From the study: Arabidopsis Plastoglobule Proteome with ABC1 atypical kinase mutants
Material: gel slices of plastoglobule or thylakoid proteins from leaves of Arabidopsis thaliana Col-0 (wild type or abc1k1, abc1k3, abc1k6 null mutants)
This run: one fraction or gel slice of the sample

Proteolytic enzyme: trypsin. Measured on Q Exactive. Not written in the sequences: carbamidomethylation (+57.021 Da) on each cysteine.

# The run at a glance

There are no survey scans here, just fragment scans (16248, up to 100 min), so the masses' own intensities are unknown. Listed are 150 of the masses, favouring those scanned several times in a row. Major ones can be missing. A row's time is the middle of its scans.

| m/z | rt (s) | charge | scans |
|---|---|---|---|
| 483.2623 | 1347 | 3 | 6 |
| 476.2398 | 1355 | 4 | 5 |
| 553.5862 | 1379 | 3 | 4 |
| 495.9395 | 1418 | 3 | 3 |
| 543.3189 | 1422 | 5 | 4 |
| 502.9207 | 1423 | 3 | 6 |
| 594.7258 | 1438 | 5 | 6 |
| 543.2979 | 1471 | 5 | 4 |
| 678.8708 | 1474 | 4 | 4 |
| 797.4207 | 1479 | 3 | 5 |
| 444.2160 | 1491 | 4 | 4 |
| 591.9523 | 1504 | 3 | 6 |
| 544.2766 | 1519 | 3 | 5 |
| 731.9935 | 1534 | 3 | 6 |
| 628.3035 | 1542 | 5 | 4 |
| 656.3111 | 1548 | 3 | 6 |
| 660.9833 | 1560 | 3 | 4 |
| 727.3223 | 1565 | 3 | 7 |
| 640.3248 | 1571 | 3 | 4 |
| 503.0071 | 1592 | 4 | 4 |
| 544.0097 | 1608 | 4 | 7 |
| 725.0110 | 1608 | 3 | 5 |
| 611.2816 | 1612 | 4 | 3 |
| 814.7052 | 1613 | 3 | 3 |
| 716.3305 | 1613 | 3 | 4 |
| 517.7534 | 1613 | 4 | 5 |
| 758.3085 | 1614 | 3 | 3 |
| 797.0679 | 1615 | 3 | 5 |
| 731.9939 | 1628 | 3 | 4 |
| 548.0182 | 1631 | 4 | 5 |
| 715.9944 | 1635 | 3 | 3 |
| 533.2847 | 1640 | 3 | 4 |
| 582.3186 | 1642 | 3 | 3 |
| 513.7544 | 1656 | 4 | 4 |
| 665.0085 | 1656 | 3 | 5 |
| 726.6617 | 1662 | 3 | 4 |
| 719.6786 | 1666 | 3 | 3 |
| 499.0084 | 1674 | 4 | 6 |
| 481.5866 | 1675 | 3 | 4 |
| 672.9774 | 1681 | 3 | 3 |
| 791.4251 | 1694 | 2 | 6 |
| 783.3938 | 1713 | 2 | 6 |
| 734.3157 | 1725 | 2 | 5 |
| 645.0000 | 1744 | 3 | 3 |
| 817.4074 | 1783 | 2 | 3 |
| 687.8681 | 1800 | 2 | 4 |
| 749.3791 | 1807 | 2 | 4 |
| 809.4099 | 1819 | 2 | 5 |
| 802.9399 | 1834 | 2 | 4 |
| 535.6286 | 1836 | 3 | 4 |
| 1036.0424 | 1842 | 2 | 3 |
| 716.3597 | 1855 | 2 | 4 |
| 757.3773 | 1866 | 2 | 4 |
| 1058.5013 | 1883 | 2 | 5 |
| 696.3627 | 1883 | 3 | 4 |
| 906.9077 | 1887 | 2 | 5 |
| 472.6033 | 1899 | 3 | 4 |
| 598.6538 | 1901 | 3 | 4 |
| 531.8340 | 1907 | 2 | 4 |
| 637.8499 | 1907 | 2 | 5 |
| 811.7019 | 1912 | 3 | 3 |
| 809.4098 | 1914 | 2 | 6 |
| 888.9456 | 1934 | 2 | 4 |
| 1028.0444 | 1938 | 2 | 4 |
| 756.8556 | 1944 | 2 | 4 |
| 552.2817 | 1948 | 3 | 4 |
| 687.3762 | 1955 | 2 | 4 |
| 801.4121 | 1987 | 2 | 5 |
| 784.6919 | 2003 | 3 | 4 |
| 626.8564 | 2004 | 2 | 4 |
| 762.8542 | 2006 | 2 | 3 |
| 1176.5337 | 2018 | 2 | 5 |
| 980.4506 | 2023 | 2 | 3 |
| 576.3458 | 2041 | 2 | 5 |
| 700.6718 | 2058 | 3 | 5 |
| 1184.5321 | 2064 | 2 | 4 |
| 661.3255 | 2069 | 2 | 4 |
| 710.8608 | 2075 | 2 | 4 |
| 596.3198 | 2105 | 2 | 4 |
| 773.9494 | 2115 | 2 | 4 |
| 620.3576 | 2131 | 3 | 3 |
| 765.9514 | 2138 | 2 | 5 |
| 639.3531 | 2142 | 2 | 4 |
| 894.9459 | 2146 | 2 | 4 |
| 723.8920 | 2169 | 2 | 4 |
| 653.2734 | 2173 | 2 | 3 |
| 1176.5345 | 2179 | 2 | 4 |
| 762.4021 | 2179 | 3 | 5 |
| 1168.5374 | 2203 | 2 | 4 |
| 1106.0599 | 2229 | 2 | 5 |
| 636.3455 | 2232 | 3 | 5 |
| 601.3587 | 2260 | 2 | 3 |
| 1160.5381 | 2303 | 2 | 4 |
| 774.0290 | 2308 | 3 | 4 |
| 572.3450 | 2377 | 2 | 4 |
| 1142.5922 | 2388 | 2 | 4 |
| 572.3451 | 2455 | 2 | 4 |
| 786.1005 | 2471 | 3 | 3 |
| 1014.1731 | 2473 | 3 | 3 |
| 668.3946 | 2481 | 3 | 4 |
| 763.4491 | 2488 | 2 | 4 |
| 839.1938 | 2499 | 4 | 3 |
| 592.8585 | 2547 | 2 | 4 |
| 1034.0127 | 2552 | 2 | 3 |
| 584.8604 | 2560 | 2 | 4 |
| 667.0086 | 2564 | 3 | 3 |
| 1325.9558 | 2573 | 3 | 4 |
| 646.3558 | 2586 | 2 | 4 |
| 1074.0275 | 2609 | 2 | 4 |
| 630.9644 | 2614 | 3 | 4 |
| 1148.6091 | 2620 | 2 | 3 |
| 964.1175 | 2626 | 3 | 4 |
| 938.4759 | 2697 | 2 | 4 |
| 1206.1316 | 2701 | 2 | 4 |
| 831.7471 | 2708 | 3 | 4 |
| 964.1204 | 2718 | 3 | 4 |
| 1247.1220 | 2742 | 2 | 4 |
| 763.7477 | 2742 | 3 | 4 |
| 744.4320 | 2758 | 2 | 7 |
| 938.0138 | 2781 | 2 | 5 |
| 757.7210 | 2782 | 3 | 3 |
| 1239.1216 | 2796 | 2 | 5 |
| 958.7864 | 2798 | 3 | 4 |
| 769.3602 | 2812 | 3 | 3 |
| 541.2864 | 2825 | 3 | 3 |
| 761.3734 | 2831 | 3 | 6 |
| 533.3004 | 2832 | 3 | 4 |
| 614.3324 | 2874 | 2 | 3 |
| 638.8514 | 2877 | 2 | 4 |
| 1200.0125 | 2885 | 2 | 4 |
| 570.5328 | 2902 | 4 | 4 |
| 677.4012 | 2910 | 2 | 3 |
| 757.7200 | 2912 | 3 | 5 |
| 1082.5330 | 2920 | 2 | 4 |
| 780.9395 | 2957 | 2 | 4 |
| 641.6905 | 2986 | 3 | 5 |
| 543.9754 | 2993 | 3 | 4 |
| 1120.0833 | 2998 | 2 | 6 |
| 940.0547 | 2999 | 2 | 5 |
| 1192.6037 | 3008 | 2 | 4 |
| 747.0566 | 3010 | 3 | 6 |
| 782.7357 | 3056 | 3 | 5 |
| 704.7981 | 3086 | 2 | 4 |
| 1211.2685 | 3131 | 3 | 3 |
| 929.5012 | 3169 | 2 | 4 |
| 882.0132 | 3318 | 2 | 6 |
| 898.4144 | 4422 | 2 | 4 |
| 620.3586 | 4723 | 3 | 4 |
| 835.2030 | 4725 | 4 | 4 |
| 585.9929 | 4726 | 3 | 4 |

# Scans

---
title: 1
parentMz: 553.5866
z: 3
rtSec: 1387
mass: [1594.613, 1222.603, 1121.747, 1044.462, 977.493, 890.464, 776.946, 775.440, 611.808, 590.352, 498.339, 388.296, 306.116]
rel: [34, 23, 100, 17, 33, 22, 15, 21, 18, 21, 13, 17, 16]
Candidate peptides:
- M[+15.9949]SAMSSASDNASDLKK [70%]
- MSAM[+15.9949]SSASDNASDLKK [15%]
Labelled peaks, assuming the first:
y9	977.493
y12	1222.603
y8	890.464
y5	590.352
y7	775.440
y12++	611.808
y3	388.296
b3	306.116

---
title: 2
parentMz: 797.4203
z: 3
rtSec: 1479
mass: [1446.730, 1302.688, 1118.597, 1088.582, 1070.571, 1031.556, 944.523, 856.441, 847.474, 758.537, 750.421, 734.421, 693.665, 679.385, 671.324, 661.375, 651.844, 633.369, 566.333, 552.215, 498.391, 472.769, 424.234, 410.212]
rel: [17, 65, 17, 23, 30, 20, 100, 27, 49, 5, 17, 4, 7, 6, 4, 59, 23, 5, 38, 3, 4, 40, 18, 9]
Candidate peptides:
- EPQKPVPPSQPSSSPPPSPPPQK [90%]
Labelled peaks:
y9	944.523
y13	1302.688
b6-H2O	661.375
y8	847.474
y9++	472.769
y5	566.333
b10-H2O	1070.571
y17++	856.441
b10	1088.582
y13++	651.844
y10	1031.556
y8++	424.234
y7	750.421
b14	1446.730
y11	1118.597
b6	679.385

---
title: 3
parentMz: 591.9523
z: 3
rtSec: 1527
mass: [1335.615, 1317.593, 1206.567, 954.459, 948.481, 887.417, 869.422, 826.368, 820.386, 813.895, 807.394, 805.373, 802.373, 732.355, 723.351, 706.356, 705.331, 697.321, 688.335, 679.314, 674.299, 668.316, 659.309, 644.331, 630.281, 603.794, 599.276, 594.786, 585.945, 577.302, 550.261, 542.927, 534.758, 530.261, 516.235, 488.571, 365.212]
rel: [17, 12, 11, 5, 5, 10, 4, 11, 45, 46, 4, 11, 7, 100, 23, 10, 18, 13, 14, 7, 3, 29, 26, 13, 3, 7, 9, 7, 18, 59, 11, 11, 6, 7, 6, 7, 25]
Candidate peptides:
- FYKEEEKNEPDFAK [99%]
Labelled peaks:
y12++	732.355
y5	577.302
y13++	813.895
y7	820.386
y11++	668.316
y11-H2O++	659.309
y3	365.212
y12-H2O++	723.351
p-H2O+++	585.945
y11	1335.615
y6-H2O	688.335
b5	697.321
y11-H2O	1317.593
b13-H2O++	805.373
y10	1206.567
b6	826.368
b4-H2O	550.261
y13+++	542.927
p++	887.417
b9++	599.276
y10++	603.794
y7-H2O	802.373
y10-H2O++	594.786
y12+++	488.571
b5-H2O	679.314
y9-H2O++	530.261
KEEE internal	516.235
b8++	534.758
y8	948.481
b7	954.459

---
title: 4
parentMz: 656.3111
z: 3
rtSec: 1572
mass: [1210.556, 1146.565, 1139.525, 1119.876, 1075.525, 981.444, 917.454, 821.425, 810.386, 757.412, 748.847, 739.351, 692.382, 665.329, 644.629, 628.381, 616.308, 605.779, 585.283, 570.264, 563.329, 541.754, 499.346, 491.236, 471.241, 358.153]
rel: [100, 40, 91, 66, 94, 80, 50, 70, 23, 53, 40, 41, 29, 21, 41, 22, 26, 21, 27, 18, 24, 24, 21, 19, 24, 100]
Candidate peptides:
- GHYLNATAGTCEEM[+15.9949]IKR [50%]
- GHYLNATAGTCEEM[+15.9949]LKR [50%]
Labelled peaks, assuming the first:
y10	1210.556
b3	358.153
y9-CH4SO	1075.525
y9	1139.525
y7	981.444
y6	821.425
y7-CH4SO	917.454
b7-H2O	739.351
y13++	748.847
y10-CH4SO	1146.565
y5	692.382
b5	585.283
y8++	541.754
b4	471.241
y4	563.329
b8-H2O	810.386
y5-CH4SO	628.381
y10++	605.779
y7++	491.236
y9++	570.264

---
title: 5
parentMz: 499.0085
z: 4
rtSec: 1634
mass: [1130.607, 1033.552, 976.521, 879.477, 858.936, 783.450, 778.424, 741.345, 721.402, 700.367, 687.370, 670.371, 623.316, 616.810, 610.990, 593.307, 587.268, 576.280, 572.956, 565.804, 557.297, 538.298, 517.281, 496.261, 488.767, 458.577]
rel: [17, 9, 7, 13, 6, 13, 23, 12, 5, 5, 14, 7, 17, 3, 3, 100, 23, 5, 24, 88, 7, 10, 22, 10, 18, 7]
Candidate peptides:
- YIDDLKDPGPTGKPYSAR [99%]
Labelled peaks:
y5	593.307
y11++	565.804
y16+++	572.956
y7	778.424
y10++	517.281
y9++	488.767
y11	1130.607
y12++	623.316
y13++	687.370
y8	879.477
y4	496.261
PGPTGK internal	538.298
y10	1033.552
y13+++	458.577
y11-NH3++	557.297
y9	976.521
y16++	858.936
y5-NH3	576.280
y6	721.402

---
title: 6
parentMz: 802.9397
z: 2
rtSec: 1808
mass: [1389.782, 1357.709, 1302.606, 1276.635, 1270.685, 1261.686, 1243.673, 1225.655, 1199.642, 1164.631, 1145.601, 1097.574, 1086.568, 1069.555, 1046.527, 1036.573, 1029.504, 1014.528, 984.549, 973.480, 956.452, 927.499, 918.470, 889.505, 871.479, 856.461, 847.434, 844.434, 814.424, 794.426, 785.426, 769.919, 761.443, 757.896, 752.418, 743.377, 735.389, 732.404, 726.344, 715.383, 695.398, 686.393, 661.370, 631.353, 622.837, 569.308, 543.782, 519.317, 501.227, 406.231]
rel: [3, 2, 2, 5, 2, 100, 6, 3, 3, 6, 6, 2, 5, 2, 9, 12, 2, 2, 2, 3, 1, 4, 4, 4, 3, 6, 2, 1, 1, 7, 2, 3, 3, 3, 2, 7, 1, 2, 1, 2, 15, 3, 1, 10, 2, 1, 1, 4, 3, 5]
Candidate peptides:
- TNKPQFQEIIASTK [99%]
Labelled peaks:
y11	1261.686
y12++	695.398
y9	1036.573
y11++	631.353
p-NH3++	794.426
PQFQEI internal	743.377
y10	1164.631
y11-H2O	1243.673
y4	406.231
b9	1086.568
y5	519.317
y8	889.505
y12	1389.782
b8	973.480
b10	1199.642
y7	761.443
y12-H2O++	686.393
b11	1270.685
b12	1357.709
y11-NH3++	622.837
y13++	752.418
b5	569.308
b8-NH3	956.452
b7	844.434
b9++	543.782

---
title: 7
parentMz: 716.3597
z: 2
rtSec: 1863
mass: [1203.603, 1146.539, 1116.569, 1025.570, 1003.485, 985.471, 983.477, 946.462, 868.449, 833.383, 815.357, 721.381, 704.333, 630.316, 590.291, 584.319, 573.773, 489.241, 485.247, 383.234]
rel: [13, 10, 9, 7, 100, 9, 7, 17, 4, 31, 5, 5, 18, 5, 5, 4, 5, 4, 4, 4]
Candidate peptides:
- LDSIGLENTEANR [99%]
Labelled peaks:
y9	1003.485
y7	833.383
y6	704.333
y8	946.462
y11	1203.603
y9-H2O	985.471
y10	1116.569
y5	590.291
y4	489.241

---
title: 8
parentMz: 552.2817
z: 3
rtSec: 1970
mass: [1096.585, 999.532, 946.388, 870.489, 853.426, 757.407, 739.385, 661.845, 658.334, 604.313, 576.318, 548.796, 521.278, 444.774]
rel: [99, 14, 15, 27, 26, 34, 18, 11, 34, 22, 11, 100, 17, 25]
Candidate peptides:
- AGGFPEPEIVHYNPK [99%]
Labelled peaks:
y9++	548.796
y9	1096.585
y6	757.407
y5	658.334
y7	870.489
y10-H2O++	604.313
PEIVHY internal	739.385
y4	521.278
y8	999.532
y11++	661.845
PEIVH internal	576.318

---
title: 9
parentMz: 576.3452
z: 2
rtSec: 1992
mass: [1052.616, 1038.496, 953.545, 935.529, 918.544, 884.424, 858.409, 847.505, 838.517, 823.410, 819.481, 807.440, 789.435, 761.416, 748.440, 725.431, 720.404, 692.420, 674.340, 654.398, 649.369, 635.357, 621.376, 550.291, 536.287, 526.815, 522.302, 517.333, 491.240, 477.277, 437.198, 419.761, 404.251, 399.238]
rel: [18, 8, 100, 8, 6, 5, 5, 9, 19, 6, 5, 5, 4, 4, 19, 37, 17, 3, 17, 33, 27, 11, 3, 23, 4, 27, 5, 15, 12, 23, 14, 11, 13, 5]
Candidate peptides:
- VVDLAHLVASK [99%]
Labelled peaks:
y9	953.545
y7	725.431
y6	654.398
y10++	526.815
y9++	477.277
y8	838.517
b7	748.440
y10	1052.616
y5	517.333
y4	404.251
y8++	419.761
b6	635.357
b8	847.505
y9-H2O	935.529
b9	918.544

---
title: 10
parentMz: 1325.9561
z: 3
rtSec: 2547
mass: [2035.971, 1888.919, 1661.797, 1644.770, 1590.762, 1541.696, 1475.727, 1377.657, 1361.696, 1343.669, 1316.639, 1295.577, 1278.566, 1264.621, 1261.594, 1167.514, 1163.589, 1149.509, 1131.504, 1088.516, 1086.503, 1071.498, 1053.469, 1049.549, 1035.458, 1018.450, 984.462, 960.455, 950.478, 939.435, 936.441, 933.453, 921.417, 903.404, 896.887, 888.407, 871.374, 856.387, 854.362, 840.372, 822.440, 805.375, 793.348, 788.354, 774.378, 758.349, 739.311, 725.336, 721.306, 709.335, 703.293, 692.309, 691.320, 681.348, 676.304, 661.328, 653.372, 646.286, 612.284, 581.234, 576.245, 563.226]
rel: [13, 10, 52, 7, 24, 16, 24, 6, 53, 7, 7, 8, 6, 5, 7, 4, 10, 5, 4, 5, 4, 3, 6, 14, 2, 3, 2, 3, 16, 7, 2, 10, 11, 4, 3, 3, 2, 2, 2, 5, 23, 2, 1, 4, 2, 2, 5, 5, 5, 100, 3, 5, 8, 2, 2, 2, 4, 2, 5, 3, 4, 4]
Candidate peptides:
- MGGTTQYTVNNQM[+15.9949]VNATLM[+15.9949]NIADNPTNVQLPGMYNK [99%]
Labelled peaks:
y6	709.335
y12	1361.696
y15	1661.797
y14	1590.762
y13	1475.727
b14	1541.696
y8	950.478
y9	1049.549
y18	2035.971
b9-H2O	921.417
y10	1163.589
y8-NH3	933.453
y17	1888.919
b12	1295.577
b9	939.435
y15-NH3	1644.770
y12-H2O	1343.669
b10	1053.469
b7-H2O	721.306
b11-H2O	1149.509
b7	739.311
y6-NH3	692.309
y11	1264.621
y5	612.284
PGMYN internal	563.226
b6	576.245
b11	1167.514
y12++	681.348
b10-H2O	1035.458
y17-NH3++	936.441

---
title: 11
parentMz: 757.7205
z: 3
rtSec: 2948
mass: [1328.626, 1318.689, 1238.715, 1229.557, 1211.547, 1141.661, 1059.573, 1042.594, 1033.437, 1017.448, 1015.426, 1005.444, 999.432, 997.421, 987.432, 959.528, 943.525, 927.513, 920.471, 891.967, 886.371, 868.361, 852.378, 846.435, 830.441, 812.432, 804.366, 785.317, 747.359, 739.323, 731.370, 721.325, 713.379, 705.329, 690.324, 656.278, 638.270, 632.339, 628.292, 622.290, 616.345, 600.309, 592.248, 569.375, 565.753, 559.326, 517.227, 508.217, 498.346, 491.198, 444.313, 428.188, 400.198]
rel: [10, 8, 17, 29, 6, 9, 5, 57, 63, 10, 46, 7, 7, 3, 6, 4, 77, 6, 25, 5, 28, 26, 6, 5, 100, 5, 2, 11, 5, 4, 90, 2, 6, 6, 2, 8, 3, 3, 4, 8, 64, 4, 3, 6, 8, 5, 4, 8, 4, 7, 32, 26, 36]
Candidate peptides:
- M[+31.9898]PTFFETFPVVLVDGDGIVR [85%]
Labelled peaks:
y8	830.441
y7	731.370
y9	943.525
y6	616.345
b8	1033.437
y10	1042.594
b8-H2O	1015.426
b10	1229.557
b7	886.371
b7-H2O	868.361
y12	1238.715
b6	785.317
b11	1328.626
y11	1141.661
PTFFE internal	622.290
b5	656.278
a8	1005.444
b4-H2O	491.198
b10-H2O	1211.547
y8-H2O	812.432
y5	559.326
b5-H2O	638.270

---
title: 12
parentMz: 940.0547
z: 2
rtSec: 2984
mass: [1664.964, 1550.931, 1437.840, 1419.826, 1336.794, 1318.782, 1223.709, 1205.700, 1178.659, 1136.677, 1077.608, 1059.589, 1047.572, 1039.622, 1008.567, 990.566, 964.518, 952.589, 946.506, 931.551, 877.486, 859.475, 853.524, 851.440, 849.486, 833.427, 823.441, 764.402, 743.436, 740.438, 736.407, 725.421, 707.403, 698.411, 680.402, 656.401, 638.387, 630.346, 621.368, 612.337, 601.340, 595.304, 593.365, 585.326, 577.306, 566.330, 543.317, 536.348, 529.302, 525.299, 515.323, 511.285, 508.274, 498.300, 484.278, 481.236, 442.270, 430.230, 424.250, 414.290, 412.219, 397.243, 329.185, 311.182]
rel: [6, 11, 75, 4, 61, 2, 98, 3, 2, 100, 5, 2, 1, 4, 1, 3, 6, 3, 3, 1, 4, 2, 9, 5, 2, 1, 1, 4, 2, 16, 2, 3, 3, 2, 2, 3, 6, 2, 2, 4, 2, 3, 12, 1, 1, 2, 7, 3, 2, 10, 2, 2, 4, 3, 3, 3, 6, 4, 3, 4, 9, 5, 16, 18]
Candidate peptides:
- ITNLTLSPSVIFGYLLK [99%]
Labelled peaks:
y10	1136.677
y11	1223.709
y13	1437.840
y12	1336.794
y6	740.438
b3	329.185
y5	593.365
y14	1550.931
b5-H2O	525.299
y7	853.524
b5	543.317
y15	1664.964
b6-H2O	638.387
b4	442.270
PSVI internal	397.243
y13-H2O	1419.826
y9	1039.622
TNLT internal	430.230
y4	536.348
b6	656.401
y8	952.589
y11-H2O	1205.700
b7-H2O	725.421
y12-H2O	1318.782
b7	743.436
a5	515.323
PSVIFG internal	601.340
b10-H2O	1008.567
p-NH3++	931.551

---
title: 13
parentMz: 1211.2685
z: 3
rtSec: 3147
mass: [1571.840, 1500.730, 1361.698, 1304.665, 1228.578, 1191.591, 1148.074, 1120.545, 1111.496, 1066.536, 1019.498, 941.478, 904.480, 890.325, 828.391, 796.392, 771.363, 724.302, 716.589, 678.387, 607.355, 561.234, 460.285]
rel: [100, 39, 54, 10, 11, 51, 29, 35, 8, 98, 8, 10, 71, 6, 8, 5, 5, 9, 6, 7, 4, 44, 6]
Candidate peptides:
- VAGDGPLGEAEDLLYPGGSFDPLGLATDPEAFAELK [90%]
Labelled peaks:
y15	1571.840
y21++	1066.536
y8	904.480
y13	1361.698
y11	1191.591
PGGSFD internal	561.234
b15	1500.730
y10	1120.545
y22++	1148.074
y12	1304.665
b12	1111.496
y9	1019.498
y6	678.387
y4	460.285
b9	796.392
y5	607.355

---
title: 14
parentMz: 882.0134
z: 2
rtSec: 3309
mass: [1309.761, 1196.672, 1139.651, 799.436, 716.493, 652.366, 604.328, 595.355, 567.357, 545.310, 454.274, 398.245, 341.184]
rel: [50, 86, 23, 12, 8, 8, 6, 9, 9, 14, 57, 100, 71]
Candidate peptides:
- [+27.9949]-IAQIIGPVLDVAFPPGK [40%]
Labelled peaks:
y4	398.245
y12	1196.672
b3	341.184
b4	454.274
y13	1309.761
y11	1139.651
y5	545.310
b5	567.357

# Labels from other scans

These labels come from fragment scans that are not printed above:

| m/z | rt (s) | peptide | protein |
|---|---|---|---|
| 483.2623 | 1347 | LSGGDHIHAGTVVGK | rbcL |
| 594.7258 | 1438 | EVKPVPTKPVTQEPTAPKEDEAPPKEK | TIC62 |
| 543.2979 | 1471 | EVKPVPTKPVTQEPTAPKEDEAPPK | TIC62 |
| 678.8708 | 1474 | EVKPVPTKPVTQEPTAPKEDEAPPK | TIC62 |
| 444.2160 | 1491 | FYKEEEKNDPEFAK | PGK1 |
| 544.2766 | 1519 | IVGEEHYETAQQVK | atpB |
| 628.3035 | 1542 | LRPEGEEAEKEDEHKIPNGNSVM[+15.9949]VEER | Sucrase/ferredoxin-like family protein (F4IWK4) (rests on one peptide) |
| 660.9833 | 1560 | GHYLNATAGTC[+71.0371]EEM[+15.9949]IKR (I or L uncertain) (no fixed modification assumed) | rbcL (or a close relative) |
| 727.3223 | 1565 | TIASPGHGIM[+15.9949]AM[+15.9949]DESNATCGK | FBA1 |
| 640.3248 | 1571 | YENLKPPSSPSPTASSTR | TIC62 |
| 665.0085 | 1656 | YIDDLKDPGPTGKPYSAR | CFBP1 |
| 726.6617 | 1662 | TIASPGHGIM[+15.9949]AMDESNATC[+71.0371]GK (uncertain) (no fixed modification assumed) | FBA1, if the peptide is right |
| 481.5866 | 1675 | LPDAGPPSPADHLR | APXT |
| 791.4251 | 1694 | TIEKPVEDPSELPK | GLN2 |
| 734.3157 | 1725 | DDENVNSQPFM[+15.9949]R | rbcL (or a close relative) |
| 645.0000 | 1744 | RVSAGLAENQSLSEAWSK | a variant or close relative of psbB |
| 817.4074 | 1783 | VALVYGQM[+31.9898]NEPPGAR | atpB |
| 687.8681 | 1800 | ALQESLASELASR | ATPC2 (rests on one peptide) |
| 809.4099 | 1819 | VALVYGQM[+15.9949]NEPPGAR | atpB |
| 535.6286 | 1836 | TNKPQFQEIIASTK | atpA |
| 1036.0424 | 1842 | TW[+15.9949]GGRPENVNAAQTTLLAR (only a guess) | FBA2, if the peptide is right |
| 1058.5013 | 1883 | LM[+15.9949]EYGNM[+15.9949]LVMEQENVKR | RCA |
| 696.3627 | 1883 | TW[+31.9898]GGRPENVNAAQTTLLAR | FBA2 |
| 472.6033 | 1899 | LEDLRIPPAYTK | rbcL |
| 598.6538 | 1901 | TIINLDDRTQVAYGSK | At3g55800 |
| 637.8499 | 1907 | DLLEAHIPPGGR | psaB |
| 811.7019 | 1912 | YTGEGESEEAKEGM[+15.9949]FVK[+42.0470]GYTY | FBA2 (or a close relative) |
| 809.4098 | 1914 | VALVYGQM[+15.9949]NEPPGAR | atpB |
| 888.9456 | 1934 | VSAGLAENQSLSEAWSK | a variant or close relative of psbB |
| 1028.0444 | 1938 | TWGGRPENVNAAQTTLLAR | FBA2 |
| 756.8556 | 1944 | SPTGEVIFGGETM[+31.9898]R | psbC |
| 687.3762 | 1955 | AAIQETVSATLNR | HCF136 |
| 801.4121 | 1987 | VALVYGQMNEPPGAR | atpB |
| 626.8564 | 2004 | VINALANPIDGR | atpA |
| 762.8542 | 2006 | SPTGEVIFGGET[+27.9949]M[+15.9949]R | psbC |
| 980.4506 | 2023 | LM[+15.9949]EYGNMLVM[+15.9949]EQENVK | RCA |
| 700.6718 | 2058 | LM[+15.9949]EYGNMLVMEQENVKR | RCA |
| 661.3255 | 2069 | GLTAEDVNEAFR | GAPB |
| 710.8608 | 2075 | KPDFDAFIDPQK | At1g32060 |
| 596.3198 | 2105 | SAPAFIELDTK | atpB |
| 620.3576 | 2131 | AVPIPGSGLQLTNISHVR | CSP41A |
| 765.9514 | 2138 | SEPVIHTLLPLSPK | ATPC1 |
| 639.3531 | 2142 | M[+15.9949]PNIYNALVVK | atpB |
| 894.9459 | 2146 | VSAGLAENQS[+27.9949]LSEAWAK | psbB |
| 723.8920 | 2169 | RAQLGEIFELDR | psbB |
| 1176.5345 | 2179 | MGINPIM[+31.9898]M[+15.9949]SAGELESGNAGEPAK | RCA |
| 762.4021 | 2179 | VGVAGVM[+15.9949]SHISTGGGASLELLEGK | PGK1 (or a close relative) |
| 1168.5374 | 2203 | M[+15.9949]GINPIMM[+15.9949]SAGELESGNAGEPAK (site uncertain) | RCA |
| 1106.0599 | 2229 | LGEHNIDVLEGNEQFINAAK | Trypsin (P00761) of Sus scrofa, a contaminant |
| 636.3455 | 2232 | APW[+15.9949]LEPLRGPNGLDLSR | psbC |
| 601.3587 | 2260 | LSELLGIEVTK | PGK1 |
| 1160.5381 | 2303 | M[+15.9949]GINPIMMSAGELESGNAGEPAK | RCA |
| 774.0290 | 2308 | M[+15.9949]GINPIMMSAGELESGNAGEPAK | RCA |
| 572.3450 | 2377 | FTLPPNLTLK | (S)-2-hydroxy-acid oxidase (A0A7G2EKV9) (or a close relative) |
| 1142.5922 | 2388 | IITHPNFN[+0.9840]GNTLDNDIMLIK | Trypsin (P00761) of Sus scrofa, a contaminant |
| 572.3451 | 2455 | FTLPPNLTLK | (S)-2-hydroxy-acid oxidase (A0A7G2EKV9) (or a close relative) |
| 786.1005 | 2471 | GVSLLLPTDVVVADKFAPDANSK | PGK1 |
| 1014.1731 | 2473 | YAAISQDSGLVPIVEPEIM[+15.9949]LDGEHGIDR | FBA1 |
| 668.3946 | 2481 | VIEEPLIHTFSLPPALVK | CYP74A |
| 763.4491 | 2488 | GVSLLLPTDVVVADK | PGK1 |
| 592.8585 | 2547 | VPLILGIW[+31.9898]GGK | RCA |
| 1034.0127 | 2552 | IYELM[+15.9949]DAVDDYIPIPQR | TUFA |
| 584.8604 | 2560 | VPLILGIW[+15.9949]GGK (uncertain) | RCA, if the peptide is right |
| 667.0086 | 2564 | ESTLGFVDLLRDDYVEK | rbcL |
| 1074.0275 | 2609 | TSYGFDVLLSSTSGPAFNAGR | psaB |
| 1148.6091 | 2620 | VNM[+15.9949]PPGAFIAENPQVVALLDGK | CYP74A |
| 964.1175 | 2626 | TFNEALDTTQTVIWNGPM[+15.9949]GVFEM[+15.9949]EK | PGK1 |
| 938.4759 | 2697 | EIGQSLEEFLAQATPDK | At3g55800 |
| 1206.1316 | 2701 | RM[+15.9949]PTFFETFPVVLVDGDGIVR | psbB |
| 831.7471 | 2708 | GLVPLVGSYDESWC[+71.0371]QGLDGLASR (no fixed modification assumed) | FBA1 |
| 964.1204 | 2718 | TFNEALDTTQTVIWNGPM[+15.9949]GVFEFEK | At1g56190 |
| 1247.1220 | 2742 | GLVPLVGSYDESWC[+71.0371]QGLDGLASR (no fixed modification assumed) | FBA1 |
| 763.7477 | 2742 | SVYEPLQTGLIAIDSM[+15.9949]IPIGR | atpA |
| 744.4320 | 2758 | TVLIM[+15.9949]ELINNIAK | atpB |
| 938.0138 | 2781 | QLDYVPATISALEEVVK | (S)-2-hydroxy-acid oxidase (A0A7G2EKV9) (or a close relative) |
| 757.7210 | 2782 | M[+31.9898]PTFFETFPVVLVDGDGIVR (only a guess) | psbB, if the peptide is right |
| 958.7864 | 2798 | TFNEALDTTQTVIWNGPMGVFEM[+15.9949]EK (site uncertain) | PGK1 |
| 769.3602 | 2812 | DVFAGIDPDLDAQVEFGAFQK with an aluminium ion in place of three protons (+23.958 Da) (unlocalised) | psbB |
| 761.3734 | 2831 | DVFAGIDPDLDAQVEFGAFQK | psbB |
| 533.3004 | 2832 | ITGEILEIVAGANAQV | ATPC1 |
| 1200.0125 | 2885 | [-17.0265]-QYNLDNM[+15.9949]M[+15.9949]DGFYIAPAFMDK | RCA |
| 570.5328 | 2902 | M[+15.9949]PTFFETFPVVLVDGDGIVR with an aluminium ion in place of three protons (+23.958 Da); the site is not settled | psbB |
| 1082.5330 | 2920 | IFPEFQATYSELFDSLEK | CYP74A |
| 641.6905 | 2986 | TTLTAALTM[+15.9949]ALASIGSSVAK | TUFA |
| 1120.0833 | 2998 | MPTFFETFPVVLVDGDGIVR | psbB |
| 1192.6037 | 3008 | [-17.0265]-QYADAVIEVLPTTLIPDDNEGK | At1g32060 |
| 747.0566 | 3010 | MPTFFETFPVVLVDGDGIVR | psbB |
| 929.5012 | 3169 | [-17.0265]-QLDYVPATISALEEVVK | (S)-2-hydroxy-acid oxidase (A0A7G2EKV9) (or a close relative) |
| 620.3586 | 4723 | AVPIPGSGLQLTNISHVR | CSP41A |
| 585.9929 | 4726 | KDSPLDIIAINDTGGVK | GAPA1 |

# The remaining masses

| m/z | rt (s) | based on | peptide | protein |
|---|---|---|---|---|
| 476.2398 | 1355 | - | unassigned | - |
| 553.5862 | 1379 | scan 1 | M[+15.9949]SAMSSASDNASDLKK (site uncertain) | ATPC1 |
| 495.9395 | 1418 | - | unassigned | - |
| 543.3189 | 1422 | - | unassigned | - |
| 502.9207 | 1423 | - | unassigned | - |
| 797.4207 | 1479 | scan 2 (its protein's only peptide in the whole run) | EPQKPVPPSQPSSSPPPSPPPQK | OHP2 (rests on one peptide) |
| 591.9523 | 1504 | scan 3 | FYKEEEKNEPDFAK | At1g56190 |
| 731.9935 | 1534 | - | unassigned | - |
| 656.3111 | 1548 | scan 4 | GHYLNATAGTCEEM[+15.9949]IKR (I or L uncertain) | rbcL (or a close relative) |
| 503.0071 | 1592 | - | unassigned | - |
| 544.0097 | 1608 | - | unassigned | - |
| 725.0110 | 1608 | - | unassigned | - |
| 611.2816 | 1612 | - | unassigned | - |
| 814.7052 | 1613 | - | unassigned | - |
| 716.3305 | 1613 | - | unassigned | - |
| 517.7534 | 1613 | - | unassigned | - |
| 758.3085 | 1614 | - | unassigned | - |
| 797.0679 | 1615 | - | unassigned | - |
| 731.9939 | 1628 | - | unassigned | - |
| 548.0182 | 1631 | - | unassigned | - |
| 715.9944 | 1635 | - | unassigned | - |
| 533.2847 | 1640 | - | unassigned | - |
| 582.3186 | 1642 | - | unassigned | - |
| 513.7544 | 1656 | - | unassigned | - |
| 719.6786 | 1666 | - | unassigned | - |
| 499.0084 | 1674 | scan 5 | YIDDLKDPGPTGKPYSAR | CFBP1 |
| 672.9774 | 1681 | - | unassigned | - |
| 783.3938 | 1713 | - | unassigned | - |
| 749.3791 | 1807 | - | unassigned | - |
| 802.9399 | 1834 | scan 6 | TNKPQFQEIIASTK | atpA |
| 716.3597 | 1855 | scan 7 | LDSIGLENTEANR | FBA2 |
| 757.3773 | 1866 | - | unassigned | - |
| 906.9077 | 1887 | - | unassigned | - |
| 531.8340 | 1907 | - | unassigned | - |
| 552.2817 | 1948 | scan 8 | AGGFPEPEIVHYNPK | CSP41B |
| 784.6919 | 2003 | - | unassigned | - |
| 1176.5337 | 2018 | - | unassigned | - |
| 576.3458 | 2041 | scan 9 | VVDLAHLVASK | GAPB |
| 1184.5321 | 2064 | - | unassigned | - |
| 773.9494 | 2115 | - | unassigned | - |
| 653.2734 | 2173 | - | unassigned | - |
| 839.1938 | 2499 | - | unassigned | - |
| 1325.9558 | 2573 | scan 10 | MGGTTQYTVNNQM[+15.9949]VNATLM[+15.9949]NIADNPTNVQLPGMYNK | RCA |
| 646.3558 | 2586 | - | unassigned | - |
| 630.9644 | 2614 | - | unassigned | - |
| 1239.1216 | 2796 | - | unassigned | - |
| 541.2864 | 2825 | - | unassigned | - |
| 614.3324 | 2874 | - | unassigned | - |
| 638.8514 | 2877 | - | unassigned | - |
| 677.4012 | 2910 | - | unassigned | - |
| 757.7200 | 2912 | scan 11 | M[+31.9898]PTFFETFPVVLVDGDGIVR | psbB |
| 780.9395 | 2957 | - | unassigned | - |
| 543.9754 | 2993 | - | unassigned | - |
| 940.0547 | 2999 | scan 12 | ITNLTLSPSVIFGYLLK | psbC |
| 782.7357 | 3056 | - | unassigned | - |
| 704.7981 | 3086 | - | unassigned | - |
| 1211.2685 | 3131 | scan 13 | VAGDGPLGEAEDLLYPGGSFDPLGLATDPEAFAELK | LHCB1.1 (or a close relative) |
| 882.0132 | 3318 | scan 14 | [+27.9949]-IAQIIGPVLDVAFPPGK (only a guess) | atpB, if the peptide is right |
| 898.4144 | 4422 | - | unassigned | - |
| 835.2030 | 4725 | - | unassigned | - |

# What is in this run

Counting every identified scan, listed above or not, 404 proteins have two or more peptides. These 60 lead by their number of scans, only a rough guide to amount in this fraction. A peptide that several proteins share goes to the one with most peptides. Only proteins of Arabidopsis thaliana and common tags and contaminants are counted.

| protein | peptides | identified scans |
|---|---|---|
| Photosystem II CP47 reaction center protein (psbB, P56777) | 40 | 685 |
| Ribulose bisphosphate carboxylase/oxygenase activase, chloroplastic (RCA, P10896) | 42 | 404 |
| Photosystem II CP43 reaction center protein (psbC, P56778) | 31 | 381 |
| Trypsin (P00761, Sus scrofa), a common contaminant | 13 | 366 |
| Fructose-bisphosphate aldolase 2, chloroplastic (FBA2, Q944G9) | 27 | 244 |
| Phosphoglycerate kinase 1, chloroplastic (PGK1, Q9LD57) | 32 | 237 |
| ATP synthase gamma chain 1, chloroplastic (ATPC1, Q01908) | 29 | 231 |
| ATP synthase subunit beta, chloroplastic (atpB, P19366) | 31 | 229 |
| Ribulose bisphosphate carboxylase large chain (rbcL, O03042) | 43 | 227 |
| Glyceraldehyde-3-phosphate dehydrogenase GAPA1, chloroplastic (GAPA1, P25856) | 21 | 139 |
| Glyceraldehyde-3-phosphate dehydrogenase GAPB, chloroplastic (GAPB, P25857) | 25 | 131 |
| Chloroplast stem-loop binding protein of 41 kDa b, chloroplastic (CSP41B, Q9SA52) | 18 | 111 |
| Glutamine synthetase, chloroplastic/mitochondrial (GLN2, Q43127) | 20 | 82 |
| Elongation factor Tu, chloroplastic (TUFA, P17745) | 18 | 75 |
| Phosphoribulokinase, chloroplastic (At1g32060, P25697) | 17 | 75 |
| (S)-2-hydroxy-acid oxidase (AT9943_LOCUS11023, A0A7G2EKV9) | 18 | 72 |
| ATP synthase subunit alpha, chloroplastic (atpA, P56757) | 16 | 68 |
| Fructose-bisphosphate aldolase 1, chloroplastic (FBA1, Q9SJU4) | 9 | 58 |
| Fructose-1,6-bisphosphatase 1, chloroplastic (CFBP1, P25851) | 19 | 50 |
| Sedoheptulose-1,7-bisphosphatase, chloroplastic (At3g55800, P46283) | 13 | 50 |
| Photosystem I P700 chlorophyll a apoprotein A2 (psaB, P56767) | 14 | 48 |
| L-ascorbate peroxidase T, chloroplastic (APXT, Q42593) | 18 | 43 |
| Magnesium-protoporphyrin IX monomethyl ester [oxidative] cyclase, chloroplastic (CRD1, Q9M591) | 14 | 42 |
| Photosystem II stability/assembly factor HCF136, chloroplastic (HCF136, O82660) | 14 | 39 |
| Allene oxide synthase, chloroplastic (CYP74A, Q96242) | 14 | 38 |
| Geranylgeranyl diphosphate reductase, chloroplastic (CHLP, Q9CA67) | 15 | 33 |
| Aminomethyltransferase, mitochondrial (GDCST, O65396) | 15 | 33 |
| Peptidyl-prolyl cis-trans isomerase CYP38, chloroplastic (CYP38, Q9SSA5) | 14 | 33 |
| Chloroplast stem-loop binding protein of 41 kDa a, chloroplastic (CSP41A, Q9LYA9) | 15 | 32 |
| NAD(P)H-quinone oxidoreductase subunit H, chloroplastic (ndhH, P56753) | 15 | 31 |
| Protein PLASTID TRANSCRIPTIONALLY ACTIVE 16, chloroplastic (PTAC16, Q9STF2) | 18 | 30 |
| Protochlorophyllide reductase C, chloroplastic (PORC, O48741) | 11 | 30 |
| NADPH-dependent alkenal/one oxidoreductase, chloroplastic (AOR, Q9ZUC1) | 11 | 25 |
| Protease Do-like 1, chloroplastic (DEGP1, O22609) | 11 | 24 |
| Protochlorophyllide reductase B, chloroplastic (PORB, P21218) | 10 | 23 |
| ATP-dependent zinc metalloprotease FTSH 5, chloroplastic (FTSH5, Q9FH02) | 13 | 22 |
| Photosynthetic NDH subunit of subcomplex B 2, chloroplastic (PNSB2, Q94AQ8) | 12 | 22 |
| ATP-dependent zinc metalloprotease FTSH 2, chloroplastic (FTSH2, O80860) | 15 | 21 |
| Lipoxygenase 2, chloroplastic (LOX2, P38418) | 13 | 20 |
| Aspartate aminotransferase, mitochondrial (ASP1, P46643) | 12 | 20 |
| hypothetical protein (At1g52510, A0A178W824) | 12 | 20 |
| Uroporphyrinogen decarboxylase 2, chloroplastic (HEME2, O22886) | 11 | 20 |
| Photosynthetic NDH subunit of subcomplex B 1, chloroplastic (PNSB1, Q9S9N6) | 11 | 20 |
| Phosphoglycerate kinase 2, chloroplastic (At1g56190, P50318) | 10 | 20 |
| Arginase 2, chloroplastic/mitochondrial (ARGAH2, Q9ZPF5) | 10 | 20 |
| Peptidyl-prolyl cis-trans isomerase CYP37, chloroplastic (CYP37, P82869) | 9 | 20 |
| Photosystem II D2 protein (psbD, P56761) | 8 | 20 |
| Protein TIC 62, chloroplastic (TIC62, Q8H0U5) | 6 | 20 |
| Glutamate--glyoxylate aminotransferase 1 (GGAT1, Q9LR30) | 14 | 19 |
| Protein TIC 40, chloroplastic (TIC40, Q9FMD5) | 11 | 19 |
| Coproporphyrinogen-III oxidase 1, chloroplastic (CPX1, Q9LR75) | 10 | 19 |
| Protein HIGH CHLOROPHYLL FLUORESCENCE PHENOTYPE 244, chloroplastic (HCF244, O65502) | 9 | 19 |
| Glycerate dehydrogenase HPR, peroxisomal (HPR, Q9C9W5) | 11 | 18 |
| Serine--glyoxylate aminotransferase (AGT1, Q56YA5) | 10 | 18 |
| hypothetical protein (AT9943_LOCUS3214, A0A7G2E0W2) | 10 | 18 |
| GDSL esterase/lipase ESM1 (ESM1, Q9LJG3) | 6 | 18 |
| F19P19.12 protein (F19P19.12, P93818) | 12 | 17 |
| Transketolase-1, chloroplastic (TKL-1, Q8RWV0) | 11 | 17 |
| Small ribosomal subunit protein bS1c (RPS1, Q93VC7) | 11 | 17 |
| Glutamate--cysteine ligase, chloroplastic (GSH1, P46309) | 10 | 17 |